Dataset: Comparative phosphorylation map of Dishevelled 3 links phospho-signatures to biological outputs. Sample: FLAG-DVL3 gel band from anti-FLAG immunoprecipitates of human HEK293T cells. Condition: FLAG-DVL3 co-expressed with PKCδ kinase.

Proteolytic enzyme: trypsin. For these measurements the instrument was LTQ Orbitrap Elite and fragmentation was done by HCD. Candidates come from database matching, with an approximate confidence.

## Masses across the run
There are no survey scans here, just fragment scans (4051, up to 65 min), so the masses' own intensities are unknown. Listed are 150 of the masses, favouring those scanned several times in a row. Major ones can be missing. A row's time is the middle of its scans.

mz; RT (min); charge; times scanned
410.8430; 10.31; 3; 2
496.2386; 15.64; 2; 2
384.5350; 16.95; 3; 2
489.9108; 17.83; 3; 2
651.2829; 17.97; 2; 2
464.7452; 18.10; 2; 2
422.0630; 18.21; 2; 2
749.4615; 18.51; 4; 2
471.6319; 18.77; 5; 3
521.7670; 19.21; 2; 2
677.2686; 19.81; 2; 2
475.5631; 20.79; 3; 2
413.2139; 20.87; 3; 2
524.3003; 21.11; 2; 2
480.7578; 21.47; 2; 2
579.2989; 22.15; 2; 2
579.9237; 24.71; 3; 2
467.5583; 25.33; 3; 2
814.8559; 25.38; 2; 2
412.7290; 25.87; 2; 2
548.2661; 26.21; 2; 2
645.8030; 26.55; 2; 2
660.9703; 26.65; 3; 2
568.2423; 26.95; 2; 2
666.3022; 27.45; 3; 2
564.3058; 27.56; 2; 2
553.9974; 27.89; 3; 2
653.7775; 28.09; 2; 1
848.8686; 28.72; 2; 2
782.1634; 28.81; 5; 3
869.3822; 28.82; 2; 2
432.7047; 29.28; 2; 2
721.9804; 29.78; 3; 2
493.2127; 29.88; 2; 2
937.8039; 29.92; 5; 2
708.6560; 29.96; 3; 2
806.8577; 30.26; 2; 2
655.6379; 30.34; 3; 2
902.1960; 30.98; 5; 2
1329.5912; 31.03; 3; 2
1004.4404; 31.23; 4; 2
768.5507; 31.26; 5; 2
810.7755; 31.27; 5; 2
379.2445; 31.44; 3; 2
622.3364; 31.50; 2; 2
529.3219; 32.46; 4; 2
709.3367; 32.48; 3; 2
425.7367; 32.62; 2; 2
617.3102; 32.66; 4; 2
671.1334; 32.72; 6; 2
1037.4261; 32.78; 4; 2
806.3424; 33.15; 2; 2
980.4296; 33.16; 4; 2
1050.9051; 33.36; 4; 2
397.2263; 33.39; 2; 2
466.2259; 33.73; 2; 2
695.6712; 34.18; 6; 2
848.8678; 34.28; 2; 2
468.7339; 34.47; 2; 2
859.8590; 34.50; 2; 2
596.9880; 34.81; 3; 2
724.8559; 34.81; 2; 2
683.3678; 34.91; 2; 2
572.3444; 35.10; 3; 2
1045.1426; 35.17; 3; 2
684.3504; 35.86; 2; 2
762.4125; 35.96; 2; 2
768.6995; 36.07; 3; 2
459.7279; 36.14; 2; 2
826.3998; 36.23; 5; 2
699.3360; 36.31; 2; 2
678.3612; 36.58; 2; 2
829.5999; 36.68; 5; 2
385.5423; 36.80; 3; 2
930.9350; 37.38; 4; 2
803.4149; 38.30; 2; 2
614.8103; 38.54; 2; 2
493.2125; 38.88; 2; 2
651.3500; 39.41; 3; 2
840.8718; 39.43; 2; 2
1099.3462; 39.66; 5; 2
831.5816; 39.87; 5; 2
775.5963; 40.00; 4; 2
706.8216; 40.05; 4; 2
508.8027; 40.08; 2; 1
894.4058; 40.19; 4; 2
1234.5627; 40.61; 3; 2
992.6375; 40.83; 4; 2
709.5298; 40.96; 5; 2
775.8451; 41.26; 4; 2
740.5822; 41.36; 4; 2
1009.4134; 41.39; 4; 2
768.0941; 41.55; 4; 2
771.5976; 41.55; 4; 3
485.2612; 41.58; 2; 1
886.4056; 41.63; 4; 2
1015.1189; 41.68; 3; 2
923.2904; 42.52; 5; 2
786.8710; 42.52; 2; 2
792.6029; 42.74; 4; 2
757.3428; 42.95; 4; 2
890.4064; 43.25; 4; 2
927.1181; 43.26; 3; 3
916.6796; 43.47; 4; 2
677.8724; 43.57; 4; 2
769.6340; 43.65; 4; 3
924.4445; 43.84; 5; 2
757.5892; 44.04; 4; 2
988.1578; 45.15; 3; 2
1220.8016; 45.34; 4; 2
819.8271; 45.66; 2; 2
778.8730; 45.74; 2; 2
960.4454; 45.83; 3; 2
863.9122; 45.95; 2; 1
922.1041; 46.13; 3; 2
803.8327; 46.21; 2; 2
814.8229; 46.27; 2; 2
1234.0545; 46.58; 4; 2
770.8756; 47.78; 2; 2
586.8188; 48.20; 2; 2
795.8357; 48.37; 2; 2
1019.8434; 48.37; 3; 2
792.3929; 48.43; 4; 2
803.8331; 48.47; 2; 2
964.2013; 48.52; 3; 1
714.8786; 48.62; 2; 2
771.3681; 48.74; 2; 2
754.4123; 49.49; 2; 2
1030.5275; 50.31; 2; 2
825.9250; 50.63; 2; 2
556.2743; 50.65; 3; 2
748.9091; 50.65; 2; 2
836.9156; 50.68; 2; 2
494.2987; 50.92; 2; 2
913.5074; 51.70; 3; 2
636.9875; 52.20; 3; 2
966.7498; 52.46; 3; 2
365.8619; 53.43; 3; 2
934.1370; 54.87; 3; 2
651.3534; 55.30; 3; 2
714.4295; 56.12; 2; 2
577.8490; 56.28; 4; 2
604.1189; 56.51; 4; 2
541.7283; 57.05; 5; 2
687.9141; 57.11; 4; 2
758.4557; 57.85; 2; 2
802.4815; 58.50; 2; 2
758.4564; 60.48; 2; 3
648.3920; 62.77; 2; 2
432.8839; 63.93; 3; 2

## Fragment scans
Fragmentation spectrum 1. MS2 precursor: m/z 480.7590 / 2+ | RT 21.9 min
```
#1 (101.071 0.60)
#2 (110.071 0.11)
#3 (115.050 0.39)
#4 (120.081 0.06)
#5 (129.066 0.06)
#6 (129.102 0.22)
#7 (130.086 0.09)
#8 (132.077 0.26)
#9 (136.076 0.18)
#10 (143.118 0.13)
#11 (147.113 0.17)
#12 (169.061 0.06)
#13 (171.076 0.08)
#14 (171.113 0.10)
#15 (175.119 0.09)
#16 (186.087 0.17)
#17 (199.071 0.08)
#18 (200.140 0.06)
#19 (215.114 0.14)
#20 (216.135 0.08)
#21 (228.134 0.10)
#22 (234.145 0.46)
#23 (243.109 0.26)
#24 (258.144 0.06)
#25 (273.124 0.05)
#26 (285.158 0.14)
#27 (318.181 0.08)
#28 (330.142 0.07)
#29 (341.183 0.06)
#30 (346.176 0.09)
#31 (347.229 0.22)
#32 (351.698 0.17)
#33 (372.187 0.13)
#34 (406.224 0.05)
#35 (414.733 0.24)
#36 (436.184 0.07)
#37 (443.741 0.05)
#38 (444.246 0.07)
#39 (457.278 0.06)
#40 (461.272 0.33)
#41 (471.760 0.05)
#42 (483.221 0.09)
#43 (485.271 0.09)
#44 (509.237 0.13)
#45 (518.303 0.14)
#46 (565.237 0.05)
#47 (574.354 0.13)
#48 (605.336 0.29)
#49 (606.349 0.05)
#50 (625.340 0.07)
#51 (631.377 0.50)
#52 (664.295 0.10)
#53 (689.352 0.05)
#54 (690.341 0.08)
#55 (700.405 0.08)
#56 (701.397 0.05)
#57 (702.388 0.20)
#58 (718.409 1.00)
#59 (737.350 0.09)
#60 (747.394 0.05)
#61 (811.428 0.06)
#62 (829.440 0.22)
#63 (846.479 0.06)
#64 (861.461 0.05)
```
Marked peaks: 101.071 is Q immonium; 115.050 is b2; 129.102 is y1-H2O; 130.086 is y1-NH3; 143.118 is int GL-CO; 147.113 is y1; 171.113 is int GL; 186.087 is int GQ; 200.140 is int LN-CO; 215.114 is a3; 216.135 is y2-H2O; 228.134 is int LN; 234.145 is y2; 243.109 is b3; 258.144 is int SGL; 285.158 is int GLN; 330.142 is b4; 347.229 is y3; 372.187 is int SGLN; 414.733 is y8-H2O^2; 444.246 is y4-NH3; 461.272 is y4; 483.221 is b6-NH3; 574.354 is y5; 631.377 is y6; 700.405 is y7-H2O; 718.409 is y7; 829.440 is y8-NH3
Best hit: GGQSGLNLSK
Probability: 0.99
From: Lymphoid-specific helicase (HELLS, Q9NRZ9)

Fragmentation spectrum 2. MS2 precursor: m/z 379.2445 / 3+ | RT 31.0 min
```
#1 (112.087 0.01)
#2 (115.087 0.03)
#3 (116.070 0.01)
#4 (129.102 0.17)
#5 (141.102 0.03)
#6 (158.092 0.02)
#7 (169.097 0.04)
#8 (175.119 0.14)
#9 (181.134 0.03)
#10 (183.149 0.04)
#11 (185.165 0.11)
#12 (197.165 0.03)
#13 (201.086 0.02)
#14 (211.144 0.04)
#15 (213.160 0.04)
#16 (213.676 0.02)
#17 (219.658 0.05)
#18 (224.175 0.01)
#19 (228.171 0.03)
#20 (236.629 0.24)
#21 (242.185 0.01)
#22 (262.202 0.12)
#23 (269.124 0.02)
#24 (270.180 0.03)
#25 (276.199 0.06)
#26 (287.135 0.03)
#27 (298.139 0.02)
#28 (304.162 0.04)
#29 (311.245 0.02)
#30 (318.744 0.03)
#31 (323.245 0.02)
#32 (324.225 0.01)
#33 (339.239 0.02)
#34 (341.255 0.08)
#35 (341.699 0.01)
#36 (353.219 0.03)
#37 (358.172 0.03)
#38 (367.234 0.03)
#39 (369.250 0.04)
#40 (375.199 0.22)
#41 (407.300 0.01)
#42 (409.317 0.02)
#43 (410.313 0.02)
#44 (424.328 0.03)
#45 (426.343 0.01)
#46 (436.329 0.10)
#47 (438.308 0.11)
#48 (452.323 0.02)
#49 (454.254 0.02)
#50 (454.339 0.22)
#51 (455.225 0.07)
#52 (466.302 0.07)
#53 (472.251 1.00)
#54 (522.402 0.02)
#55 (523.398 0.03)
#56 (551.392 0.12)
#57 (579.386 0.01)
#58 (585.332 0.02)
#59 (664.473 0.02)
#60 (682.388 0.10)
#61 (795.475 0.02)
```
Marked peaks: 112.087 is R-NH3 immonium; 141.102 is int PA-CO; 158.092 is y1-NH3; 169.097 is int PA; 175.119 is y1; 183.149 is int LP-CO; 185.165 is a2; 201.086 is int AE; 211.144 is int LP; 213.160 is b2; 228.171 is int VK; 236.629 is y4^2; 242.185 is int KL; 276.199 is b5^2; 287.135 is y2-NH3; 298.139 is int PAE; 304.162 is y2; 323.245 is b3-H2O; 324.225 is b3-NH3; 339.239 is int KLP; 341.255 is b3; 341.699 is y6^2; 358.172 is y3-NH3; 375.199 is y3; 426.343 is a4; 436.329 is b4-H2O; 438.308 is int VKLP; 452.323 is int KLPL; 454.339 is b4; 455.225 is y4-NH3; 472.251 is y4; 523.398 is a5; 551.392 is b5; 585.332 is y5; 664.473 is b6; 682.388 is y6; 795.475 is y7
Best hit: LVKLPLPAER
Probability: 0.99
From: Segment polarity protein dishevelled homolog DVL-3 (DVL3, Q92997)

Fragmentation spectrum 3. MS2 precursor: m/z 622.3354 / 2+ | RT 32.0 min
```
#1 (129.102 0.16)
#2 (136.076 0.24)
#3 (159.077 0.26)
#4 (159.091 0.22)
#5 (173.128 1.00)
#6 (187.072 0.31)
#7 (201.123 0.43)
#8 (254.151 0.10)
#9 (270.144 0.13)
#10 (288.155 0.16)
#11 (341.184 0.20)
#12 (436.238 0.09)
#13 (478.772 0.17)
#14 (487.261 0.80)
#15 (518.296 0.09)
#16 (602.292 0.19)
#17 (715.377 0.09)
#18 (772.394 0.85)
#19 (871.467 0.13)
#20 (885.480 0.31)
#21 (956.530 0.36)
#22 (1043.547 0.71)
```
Marked peaks: 159.077 is int SA; 173.128 is a2; 201.123 is b2; 270.144 is b3-H2O; 288.155 is b3; 341.184 is b4-H2O; 487.261 is y5; 602.292 is y6; 715.377 is y7; 772.394 is y8; 885.480 is y9; 1043.547 is y11
Best hit: TVSALGLDPSGAR
Probability: 0.99
From: WD repeat-containing protein 70 (WDR70, Q9NW82)

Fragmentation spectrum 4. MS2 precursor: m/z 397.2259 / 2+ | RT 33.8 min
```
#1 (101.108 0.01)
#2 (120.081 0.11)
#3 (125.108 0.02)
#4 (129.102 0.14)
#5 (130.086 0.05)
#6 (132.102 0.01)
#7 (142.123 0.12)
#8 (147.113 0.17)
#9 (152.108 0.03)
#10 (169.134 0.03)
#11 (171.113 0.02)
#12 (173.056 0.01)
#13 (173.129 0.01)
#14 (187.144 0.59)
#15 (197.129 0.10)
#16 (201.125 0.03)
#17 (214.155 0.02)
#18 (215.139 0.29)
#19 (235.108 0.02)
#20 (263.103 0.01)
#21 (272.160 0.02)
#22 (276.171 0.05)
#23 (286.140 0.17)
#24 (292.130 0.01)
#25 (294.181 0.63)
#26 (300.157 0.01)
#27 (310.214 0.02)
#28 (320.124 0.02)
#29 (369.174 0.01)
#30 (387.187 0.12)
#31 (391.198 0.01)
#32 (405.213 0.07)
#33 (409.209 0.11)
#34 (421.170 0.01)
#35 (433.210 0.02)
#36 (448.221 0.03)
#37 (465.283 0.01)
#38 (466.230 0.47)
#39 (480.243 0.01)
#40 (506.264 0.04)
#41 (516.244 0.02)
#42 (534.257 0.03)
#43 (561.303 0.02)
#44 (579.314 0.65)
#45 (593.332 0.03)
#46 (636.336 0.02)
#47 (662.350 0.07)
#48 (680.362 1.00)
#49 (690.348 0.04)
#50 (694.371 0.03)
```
Marked peaks: 101.108 is K immonium; 120.081 is F immonium; 129.102 is y1-H2O; 130.086 is y1-NH3; 147.113 is y1; 171.113 is int LG; 173.056 is int GD; 187.144 is a2; 197.129 is b2-H2O; 215.139 is b2; 235.108 is int DF-CO; 263.103 is int DF; 272.160 is int TLG; 276.171 is y2-H2O; 286.140 is int LGD; 294.181 is y2; 310.214 is b3-H2O; 320.124 is int GDF; 387.187 is int TLGD; 391.198 is y3-H2O; 409.209 is y3; 433.210 is int LGDF; 448.221 is y4-H2O; 466.230 is y4; 561.303 is y5-H2O; 579.314 is y5; 662.350 is y6-H2O; 680.362 is y6
Best hit: ITLGDFK
Probability: 0.99
From: Segment polarity protein dishevelled homolog DVL-2 (DVL2, O14641)

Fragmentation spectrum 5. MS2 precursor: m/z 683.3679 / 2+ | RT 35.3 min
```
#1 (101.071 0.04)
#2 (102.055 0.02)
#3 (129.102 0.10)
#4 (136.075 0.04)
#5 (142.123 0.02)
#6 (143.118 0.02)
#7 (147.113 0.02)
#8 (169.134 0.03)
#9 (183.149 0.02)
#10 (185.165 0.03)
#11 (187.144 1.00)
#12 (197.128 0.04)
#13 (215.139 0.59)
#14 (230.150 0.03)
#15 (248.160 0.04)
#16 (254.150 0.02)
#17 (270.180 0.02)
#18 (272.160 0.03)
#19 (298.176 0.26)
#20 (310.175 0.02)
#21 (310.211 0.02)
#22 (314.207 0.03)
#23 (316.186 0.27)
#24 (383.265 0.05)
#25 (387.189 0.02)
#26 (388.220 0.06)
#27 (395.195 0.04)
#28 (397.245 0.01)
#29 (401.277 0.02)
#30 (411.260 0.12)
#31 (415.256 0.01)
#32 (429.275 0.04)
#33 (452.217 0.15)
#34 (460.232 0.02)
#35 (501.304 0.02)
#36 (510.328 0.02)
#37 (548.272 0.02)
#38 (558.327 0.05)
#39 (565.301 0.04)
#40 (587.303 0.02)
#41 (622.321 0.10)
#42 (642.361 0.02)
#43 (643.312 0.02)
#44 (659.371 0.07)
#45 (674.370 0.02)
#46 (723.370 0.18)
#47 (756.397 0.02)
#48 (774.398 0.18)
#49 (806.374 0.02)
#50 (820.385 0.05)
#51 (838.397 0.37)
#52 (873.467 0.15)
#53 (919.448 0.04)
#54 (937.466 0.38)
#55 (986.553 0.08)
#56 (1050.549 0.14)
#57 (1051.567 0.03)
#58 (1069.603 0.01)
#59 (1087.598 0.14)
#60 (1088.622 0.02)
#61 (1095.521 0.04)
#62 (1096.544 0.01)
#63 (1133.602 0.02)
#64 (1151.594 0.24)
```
Marked peaks: 129.102 is y1-H2O; 147.113 is y1; 187.144 is a2; 197.128 is b2-H2O; 215.139 is b2; 230.150 is y2-H2O; 248.160 is y2; 254.150 is int TGI-H2O; 272.160 is int TGI; 298.176 is b3-H2O; 314.207 is int TIV; 316.186 is b3; 387.189 is int DTGI; 388.220 is y4-CH4SO; 395.195 is y3; 401.277 is a4; 411.260 is b4-H2O; 429.275 is b4; 452.217 is y4; 460.232 is y9-H2O^2; 501.304 is y5-CH4SO; 510.328 is b5-H2O; 548.272 is y5-NH3; 558.327 is y6-CH4SO; 565.301 is y5; 622.321 is y6; 659.371 is y7-CH4SO; 723.370 is y7; 774.398 is y8-CH4SO; 820.385 is y8-H2O; 838.397 is y8; 873.467 is y9-CH4SO; 919.448 is y9-H2O; 937.466 is y9; 986.553 is y10-CH4SO; 1050.549 is y10; 1087.598 is y11-CH4SO; 1151.594 is y11
Best hit: TLTIVDTGIGM(ox)TK
Probability: 0.50
Other contenders: TLTLVDTGIGM(ox)TK - 0.50
From: Heat shock protein HSP 90-beta (HSP90AB1, P08238) (or a close relative)

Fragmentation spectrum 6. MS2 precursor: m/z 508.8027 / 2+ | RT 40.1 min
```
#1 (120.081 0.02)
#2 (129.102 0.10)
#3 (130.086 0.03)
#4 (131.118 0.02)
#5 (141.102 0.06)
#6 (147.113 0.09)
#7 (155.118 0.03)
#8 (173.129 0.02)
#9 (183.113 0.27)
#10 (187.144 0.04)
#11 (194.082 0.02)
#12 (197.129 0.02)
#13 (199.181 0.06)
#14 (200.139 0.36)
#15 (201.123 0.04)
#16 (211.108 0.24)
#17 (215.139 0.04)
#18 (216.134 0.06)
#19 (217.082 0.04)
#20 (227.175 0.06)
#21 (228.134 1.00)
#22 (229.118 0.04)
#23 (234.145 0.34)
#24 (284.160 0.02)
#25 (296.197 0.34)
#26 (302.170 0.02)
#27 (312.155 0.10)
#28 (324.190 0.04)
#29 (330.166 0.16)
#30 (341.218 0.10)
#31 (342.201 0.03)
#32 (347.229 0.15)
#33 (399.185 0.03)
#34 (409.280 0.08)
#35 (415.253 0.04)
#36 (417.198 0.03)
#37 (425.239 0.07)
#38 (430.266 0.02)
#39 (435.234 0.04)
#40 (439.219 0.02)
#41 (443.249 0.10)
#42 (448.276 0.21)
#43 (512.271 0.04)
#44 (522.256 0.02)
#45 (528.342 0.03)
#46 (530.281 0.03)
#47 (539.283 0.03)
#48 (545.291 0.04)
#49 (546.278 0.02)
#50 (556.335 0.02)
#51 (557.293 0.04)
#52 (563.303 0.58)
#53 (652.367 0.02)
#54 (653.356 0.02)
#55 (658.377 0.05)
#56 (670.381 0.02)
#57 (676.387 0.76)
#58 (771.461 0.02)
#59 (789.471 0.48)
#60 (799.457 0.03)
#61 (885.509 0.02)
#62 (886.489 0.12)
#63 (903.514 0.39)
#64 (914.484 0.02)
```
Marked peaks: 129.102 is y1-H2O; 130.086 is y1-NH3; 147.113 is y1; 173.129 is int LS-CO; 183.113 is int LS-H2O; 187.144 is int TL-CO; 197.129 is int TL-H2O; 199.181 is int IL-CO; 200.139 is a2; 201.123 is int LS; 211.108 is b2-NH3; 215.139 is int TL; 216.134 is y2-H2O; 217.082 is int DT; 227.175 is int IL; 228.134 is b2; 229.118 is int LD; 234.145 is y2; 284.160 is int TLS-H2O; 302.170 is int TLS; 312.155 is int LDT-H2O; 324.190 is b3-NH3; 330.166 is int LDT; 341.218 is b3; 342.201 is int ILD; 347.229 is y3; 417.198 is int DTLS; 430.266 is y4-H2O; 443.249 is int ILDT; 448.276 is y4; 545.291 is y5-H2O; 546.278 is y5-NH3; 563.303 is y5; 652.367 is b6-H2O; 653.356 is b6-NH3; 658.377 is y6-H2O; 670.381 is b6; 676.387 is y6; 771.461 is y7-H2O; 789.471 is y7; 885.509 is y8-H2O; 886.489 is y8-NH3; 903.514 is y8
Best hit: LNILDTLSK
Probability: 0.99
From: 26S proteasome non-ATPase regulatory subunit 2 (PSMD2, Q13200)

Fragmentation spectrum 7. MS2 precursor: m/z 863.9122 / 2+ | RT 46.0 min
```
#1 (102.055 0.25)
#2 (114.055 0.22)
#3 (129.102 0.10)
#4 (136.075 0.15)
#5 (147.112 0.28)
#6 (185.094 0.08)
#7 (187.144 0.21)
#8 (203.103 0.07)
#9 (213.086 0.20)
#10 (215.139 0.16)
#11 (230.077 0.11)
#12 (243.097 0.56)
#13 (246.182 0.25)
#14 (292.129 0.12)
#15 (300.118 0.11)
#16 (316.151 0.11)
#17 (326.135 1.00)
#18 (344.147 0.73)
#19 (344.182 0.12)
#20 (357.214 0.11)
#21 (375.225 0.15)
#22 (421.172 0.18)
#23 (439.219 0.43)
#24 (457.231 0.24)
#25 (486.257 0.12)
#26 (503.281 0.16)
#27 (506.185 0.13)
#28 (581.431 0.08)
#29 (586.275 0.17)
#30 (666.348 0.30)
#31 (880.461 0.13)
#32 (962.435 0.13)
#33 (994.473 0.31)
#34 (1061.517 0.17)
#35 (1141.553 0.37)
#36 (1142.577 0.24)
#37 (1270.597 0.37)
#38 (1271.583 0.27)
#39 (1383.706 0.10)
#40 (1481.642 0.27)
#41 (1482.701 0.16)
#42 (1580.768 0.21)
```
Marked peaks: 102.055 is E immonium; 114.055 is b1; 129.102 is y1-H2O; 136.075 is Y immonium; 147.112 is y1; 187.144 is int TL-CO; 215.139 is int TL; 230.077 is int ND; 243.097 is b2; 246.182 is y2; 292.129 is int YQ; 316.151 is a3; 326.135 is b3-H2O; 344.147 is b3; 344.182 is int ETL; 357.214 is y3-H2O; 375.225 is y3; 421.172 is int YQE; 439.219 is b4-H2O; 457.231 is b4; 486.257 is y4-NH3; 503.281 is y4; 506.185 is int EFND; 586.275 is b5; 666.348 is y5; 994.473 is y8; 1141.553 is y9; 1270.597 is y10; 1481.642 is b12
Best hit: (ac)-AETLEFNDVYQEVK
Probability: 0.99
From: FACT complex subunit SSRP1 (SSRP1, Q08945)

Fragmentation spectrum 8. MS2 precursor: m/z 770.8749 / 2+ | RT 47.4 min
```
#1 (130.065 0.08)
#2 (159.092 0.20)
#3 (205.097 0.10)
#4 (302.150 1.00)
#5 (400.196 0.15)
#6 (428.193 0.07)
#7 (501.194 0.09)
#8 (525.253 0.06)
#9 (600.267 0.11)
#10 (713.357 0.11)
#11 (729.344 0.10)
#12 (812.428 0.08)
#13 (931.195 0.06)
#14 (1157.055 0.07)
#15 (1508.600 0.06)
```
Marked peaks: 159.092 is W immonium; 205.097 is y1; 302.150 is y2; 525.253 is int PGSWP; 713.357 is b7; 729.344 is y6; 812.428 is b8
Best hit: IVNGEEAVPGSWPW
Probability: 0.90
From: Chymotrypsinogen A (P00766, Bos taurus), a common contaminant

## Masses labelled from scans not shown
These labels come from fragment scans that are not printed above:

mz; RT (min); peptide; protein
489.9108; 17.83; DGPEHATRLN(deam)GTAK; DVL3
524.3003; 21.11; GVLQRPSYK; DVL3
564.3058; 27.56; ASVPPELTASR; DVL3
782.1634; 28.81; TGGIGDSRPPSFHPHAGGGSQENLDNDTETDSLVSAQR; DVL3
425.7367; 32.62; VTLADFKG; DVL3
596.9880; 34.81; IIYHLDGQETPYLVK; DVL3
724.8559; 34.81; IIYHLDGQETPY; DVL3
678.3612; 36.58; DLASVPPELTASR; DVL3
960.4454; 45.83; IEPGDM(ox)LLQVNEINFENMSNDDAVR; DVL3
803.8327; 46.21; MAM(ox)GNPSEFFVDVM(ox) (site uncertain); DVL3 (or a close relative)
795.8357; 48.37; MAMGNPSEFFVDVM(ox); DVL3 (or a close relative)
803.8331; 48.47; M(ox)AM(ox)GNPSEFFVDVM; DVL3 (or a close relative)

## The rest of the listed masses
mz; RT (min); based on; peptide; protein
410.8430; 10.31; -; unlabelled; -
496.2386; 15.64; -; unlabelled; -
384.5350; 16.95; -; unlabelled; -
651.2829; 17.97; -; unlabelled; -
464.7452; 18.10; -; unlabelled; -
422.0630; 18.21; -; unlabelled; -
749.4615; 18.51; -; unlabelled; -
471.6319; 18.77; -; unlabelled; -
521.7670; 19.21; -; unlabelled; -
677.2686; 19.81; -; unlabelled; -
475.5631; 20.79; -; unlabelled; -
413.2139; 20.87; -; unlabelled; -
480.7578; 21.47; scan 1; GGQSGLNLSK; HELLS
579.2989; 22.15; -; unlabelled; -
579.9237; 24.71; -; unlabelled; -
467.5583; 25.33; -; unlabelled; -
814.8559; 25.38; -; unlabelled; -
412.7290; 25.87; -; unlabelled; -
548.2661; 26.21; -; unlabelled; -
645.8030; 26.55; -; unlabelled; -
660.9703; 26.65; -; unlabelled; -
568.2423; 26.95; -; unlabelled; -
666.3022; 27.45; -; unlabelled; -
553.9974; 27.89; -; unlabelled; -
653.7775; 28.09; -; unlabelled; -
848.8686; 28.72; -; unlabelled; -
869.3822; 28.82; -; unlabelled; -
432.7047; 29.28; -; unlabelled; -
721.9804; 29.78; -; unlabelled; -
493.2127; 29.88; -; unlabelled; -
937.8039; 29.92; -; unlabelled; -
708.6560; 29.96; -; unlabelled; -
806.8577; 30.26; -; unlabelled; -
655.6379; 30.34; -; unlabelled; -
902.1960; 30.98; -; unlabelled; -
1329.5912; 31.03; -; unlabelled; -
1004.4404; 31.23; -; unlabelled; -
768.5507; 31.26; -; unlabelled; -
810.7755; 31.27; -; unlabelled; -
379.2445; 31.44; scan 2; LVKLPLPAER; DVL3
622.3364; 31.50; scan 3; TVSALGLDPSGAR; WDR70
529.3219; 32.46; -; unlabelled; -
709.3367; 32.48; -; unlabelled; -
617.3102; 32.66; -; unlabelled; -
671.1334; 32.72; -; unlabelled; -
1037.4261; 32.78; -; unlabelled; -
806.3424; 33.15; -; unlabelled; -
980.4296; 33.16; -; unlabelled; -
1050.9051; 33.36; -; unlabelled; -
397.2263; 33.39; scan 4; ITLGDFK; DVL2
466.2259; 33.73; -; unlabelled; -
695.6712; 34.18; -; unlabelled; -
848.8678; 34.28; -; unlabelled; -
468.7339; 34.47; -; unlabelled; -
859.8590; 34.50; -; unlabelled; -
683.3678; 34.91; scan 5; TLTIVDTGIGM(ox)TK (I or L uncertain); HSP90AB1 (or a close relative)
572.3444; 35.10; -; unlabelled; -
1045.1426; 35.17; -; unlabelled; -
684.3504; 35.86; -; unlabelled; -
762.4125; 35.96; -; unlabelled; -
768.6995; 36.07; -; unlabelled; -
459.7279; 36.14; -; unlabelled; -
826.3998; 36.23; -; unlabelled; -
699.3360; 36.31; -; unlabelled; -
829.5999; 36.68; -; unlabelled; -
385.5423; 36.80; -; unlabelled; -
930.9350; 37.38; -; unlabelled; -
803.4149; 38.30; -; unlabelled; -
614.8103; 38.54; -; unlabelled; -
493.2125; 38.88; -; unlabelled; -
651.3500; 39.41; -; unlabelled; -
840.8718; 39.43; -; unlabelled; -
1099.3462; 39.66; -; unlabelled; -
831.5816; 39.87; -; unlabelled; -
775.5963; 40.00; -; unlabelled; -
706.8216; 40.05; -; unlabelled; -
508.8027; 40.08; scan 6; LNILDTLSK; PSMD2
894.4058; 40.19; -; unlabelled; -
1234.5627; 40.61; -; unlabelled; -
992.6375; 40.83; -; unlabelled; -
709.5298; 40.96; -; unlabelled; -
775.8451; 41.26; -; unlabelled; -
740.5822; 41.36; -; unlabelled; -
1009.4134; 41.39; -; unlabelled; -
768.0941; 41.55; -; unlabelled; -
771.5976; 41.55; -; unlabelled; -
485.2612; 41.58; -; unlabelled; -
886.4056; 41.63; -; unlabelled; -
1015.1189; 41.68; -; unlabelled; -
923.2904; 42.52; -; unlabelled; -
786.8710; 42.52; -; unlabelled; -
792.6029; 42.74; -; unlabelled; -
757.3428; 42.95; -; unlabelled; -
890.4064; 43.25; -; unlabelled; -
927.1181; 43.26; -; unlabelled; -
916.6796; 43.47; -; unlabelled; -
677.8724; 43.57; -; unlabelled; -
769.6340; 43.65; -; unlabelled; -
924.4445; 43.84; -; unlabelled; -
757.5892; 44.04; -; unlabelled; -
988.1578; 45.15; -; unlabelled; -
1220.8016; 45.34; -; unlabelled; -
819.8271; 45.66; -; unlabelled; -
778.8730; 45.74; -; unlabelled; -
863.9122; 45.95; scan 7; (ac)-AETLEFNDVYQEVK; SSRP1
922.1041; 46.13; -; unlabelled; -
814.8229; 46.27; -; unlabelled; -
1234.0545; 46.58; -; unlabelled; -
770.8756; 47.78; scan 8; IVNGEEAVPGSWPW; Chymotrypsinogen A (P00766) of Bos taurus, a contaminant
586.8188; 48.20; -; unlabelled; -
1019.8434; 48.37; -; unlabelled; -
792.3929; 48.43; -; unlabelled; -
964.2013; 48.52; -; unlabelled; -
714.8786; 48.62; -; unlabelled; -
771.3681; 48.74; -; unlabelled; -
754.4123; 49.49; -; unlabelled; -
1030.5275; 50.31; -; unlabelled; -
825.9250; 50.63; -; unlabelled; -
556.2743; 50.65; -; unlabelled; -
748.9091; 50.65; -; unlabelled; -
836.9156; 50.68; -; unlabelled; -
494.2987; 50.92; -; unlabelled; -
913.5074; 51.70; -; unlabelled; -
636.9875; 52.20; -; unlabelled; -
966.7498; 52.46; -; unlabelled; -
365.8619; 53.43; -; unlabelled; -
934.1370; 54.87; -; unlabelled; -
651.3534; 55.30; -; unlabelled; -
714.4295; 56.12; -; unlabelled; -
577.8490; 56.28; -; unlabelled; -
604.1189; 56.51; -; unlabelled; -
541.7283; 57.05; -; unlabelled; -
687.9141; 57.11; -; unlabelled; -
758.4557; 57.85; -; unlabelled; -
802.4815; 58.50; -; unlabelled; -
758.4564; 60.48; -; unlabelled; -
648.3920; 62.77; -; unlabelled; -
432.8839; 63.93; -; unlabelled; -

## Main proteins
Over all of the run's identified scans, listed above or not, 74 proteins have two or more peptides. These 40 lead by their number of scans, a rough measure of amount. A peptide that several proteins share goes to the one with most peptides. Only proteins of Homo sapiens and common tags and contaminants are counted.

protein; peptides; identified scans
Segment polarity protein dishevelled homolog DVL-3 (DVL3, Q92997); 87; 161
Heat shock protein HSP 90-beta (HSP90AB1, P08238); 50; 55
Heterogeneous nuclear ribonucleoprotein U-like protein 1 (HNRNPUL1, Q9BUJ2); 33; 39
X-ray repair cross-complementing protein 5 (XRCC5, P13010); 25; 27
N-alpha-acetyltransferase 15, NatA auxiliary subunit (NAA15, Q9BXJ9); 23; 26
Segment polarity protein dishevelled homolog DVL-2 (DVL2, O14641); 22; 26
DNA replication licensing factor MCM5 (MCM5, P33992); 24; 25
Elongation factor 2 (EEF2, P13639); 24; 24
Keratin, type II cytoskeletal 1 (KRT1, P04264), a common contaminant; 23; 23
Chymotrypsinogen A (P00766, Bos taurus), a common contaminant; 17; 20
Heat shock protein HSP 90-alpha (HSP90AA1, P07900); 16; 17
RNA cytosine C(5)-methyltransferase NSUN2 (NSUN2, Q08J23); 15; 15
Keratin, type I cytoskeletal 10 (KRT10, P13645), a common contaminant; 13; 14
DnaJ homolog subfamily C member 10 (DNAJC10, Q8IXB1); 13; 13
Zinc phosphodiesterase ELAC protein 2 (ELAC2, Q9BQ52); 13; 13
C-1-tetrahydrofolate synthase, cytoplasmic (MTHFD1, P11586); 13; 13
DNA replication licensing factor MCM4 (MCM4, P33991); 11; 12
Methionine--tRNA ligase, cytoplasmic (MARS1, P56192); 10; 10
Glycogen phosphorylase, liver form (PYGL, P06737); 10; 10
RNA-binding protein EWS (EWSR1, Q01844); 8; 10
Kinesin-like protein KIF2A (KIF2A, O00139); 9; 9
Coatomer subunit gamma-1 (COPG1, Q9Y678); 9; 9
Nucleolar RNA helicase 2 (DDX21, Q9NR30); 9; 9
Importin subunit beta-1 (KPNB1, Q14974); 8; 9
Ribonucleoside-diphosphate reductase large subunit (RRM1, P23921); 8; 8
FACT complex subunit SSRP1 (SSRP1, Q08945); 8; 8
Cold shock domain-containing protein E1 (CSDE1, O75534); 7; 7
Nuclear pore complex protein Nup93 (NUP93, Q8N1F7); 7; 7
Endoplasmin (HSP90B1, P14625); 7; 7
26S proteasome non-ATPase regulatory subunit 2 (PSMD2, Q13200); 7; 7
Dixin (DIXDC1, Q155Q3); 7; 7
Keratin, type II cytoskeletal 2 epidermal (KRT2, P35908), a common contaminant; 7; 7
Albumin (ALB, P02769, Bos taurus), a common contaminant; 7; 7
Keratin, type I cytoskeletal 9 (KRT9, P35527), a common contaminant; 6; 6
Coatomer subunit beta' (COPB2, P35606); 6; 6
Interleukin enhancer-binding factor 3 (ILF3, Q12906); 6; 6
ATP-dependent RNA helicase DDX1 (DDX1, Q92499); 6; 6
Exportin-2 (CSE1L, P55060); 6; 6
Cell division cycle 5-like protein (CDC5L, Q99459); 5; 5
RNA-binding protein FUS (FUS, P35637); 5; 5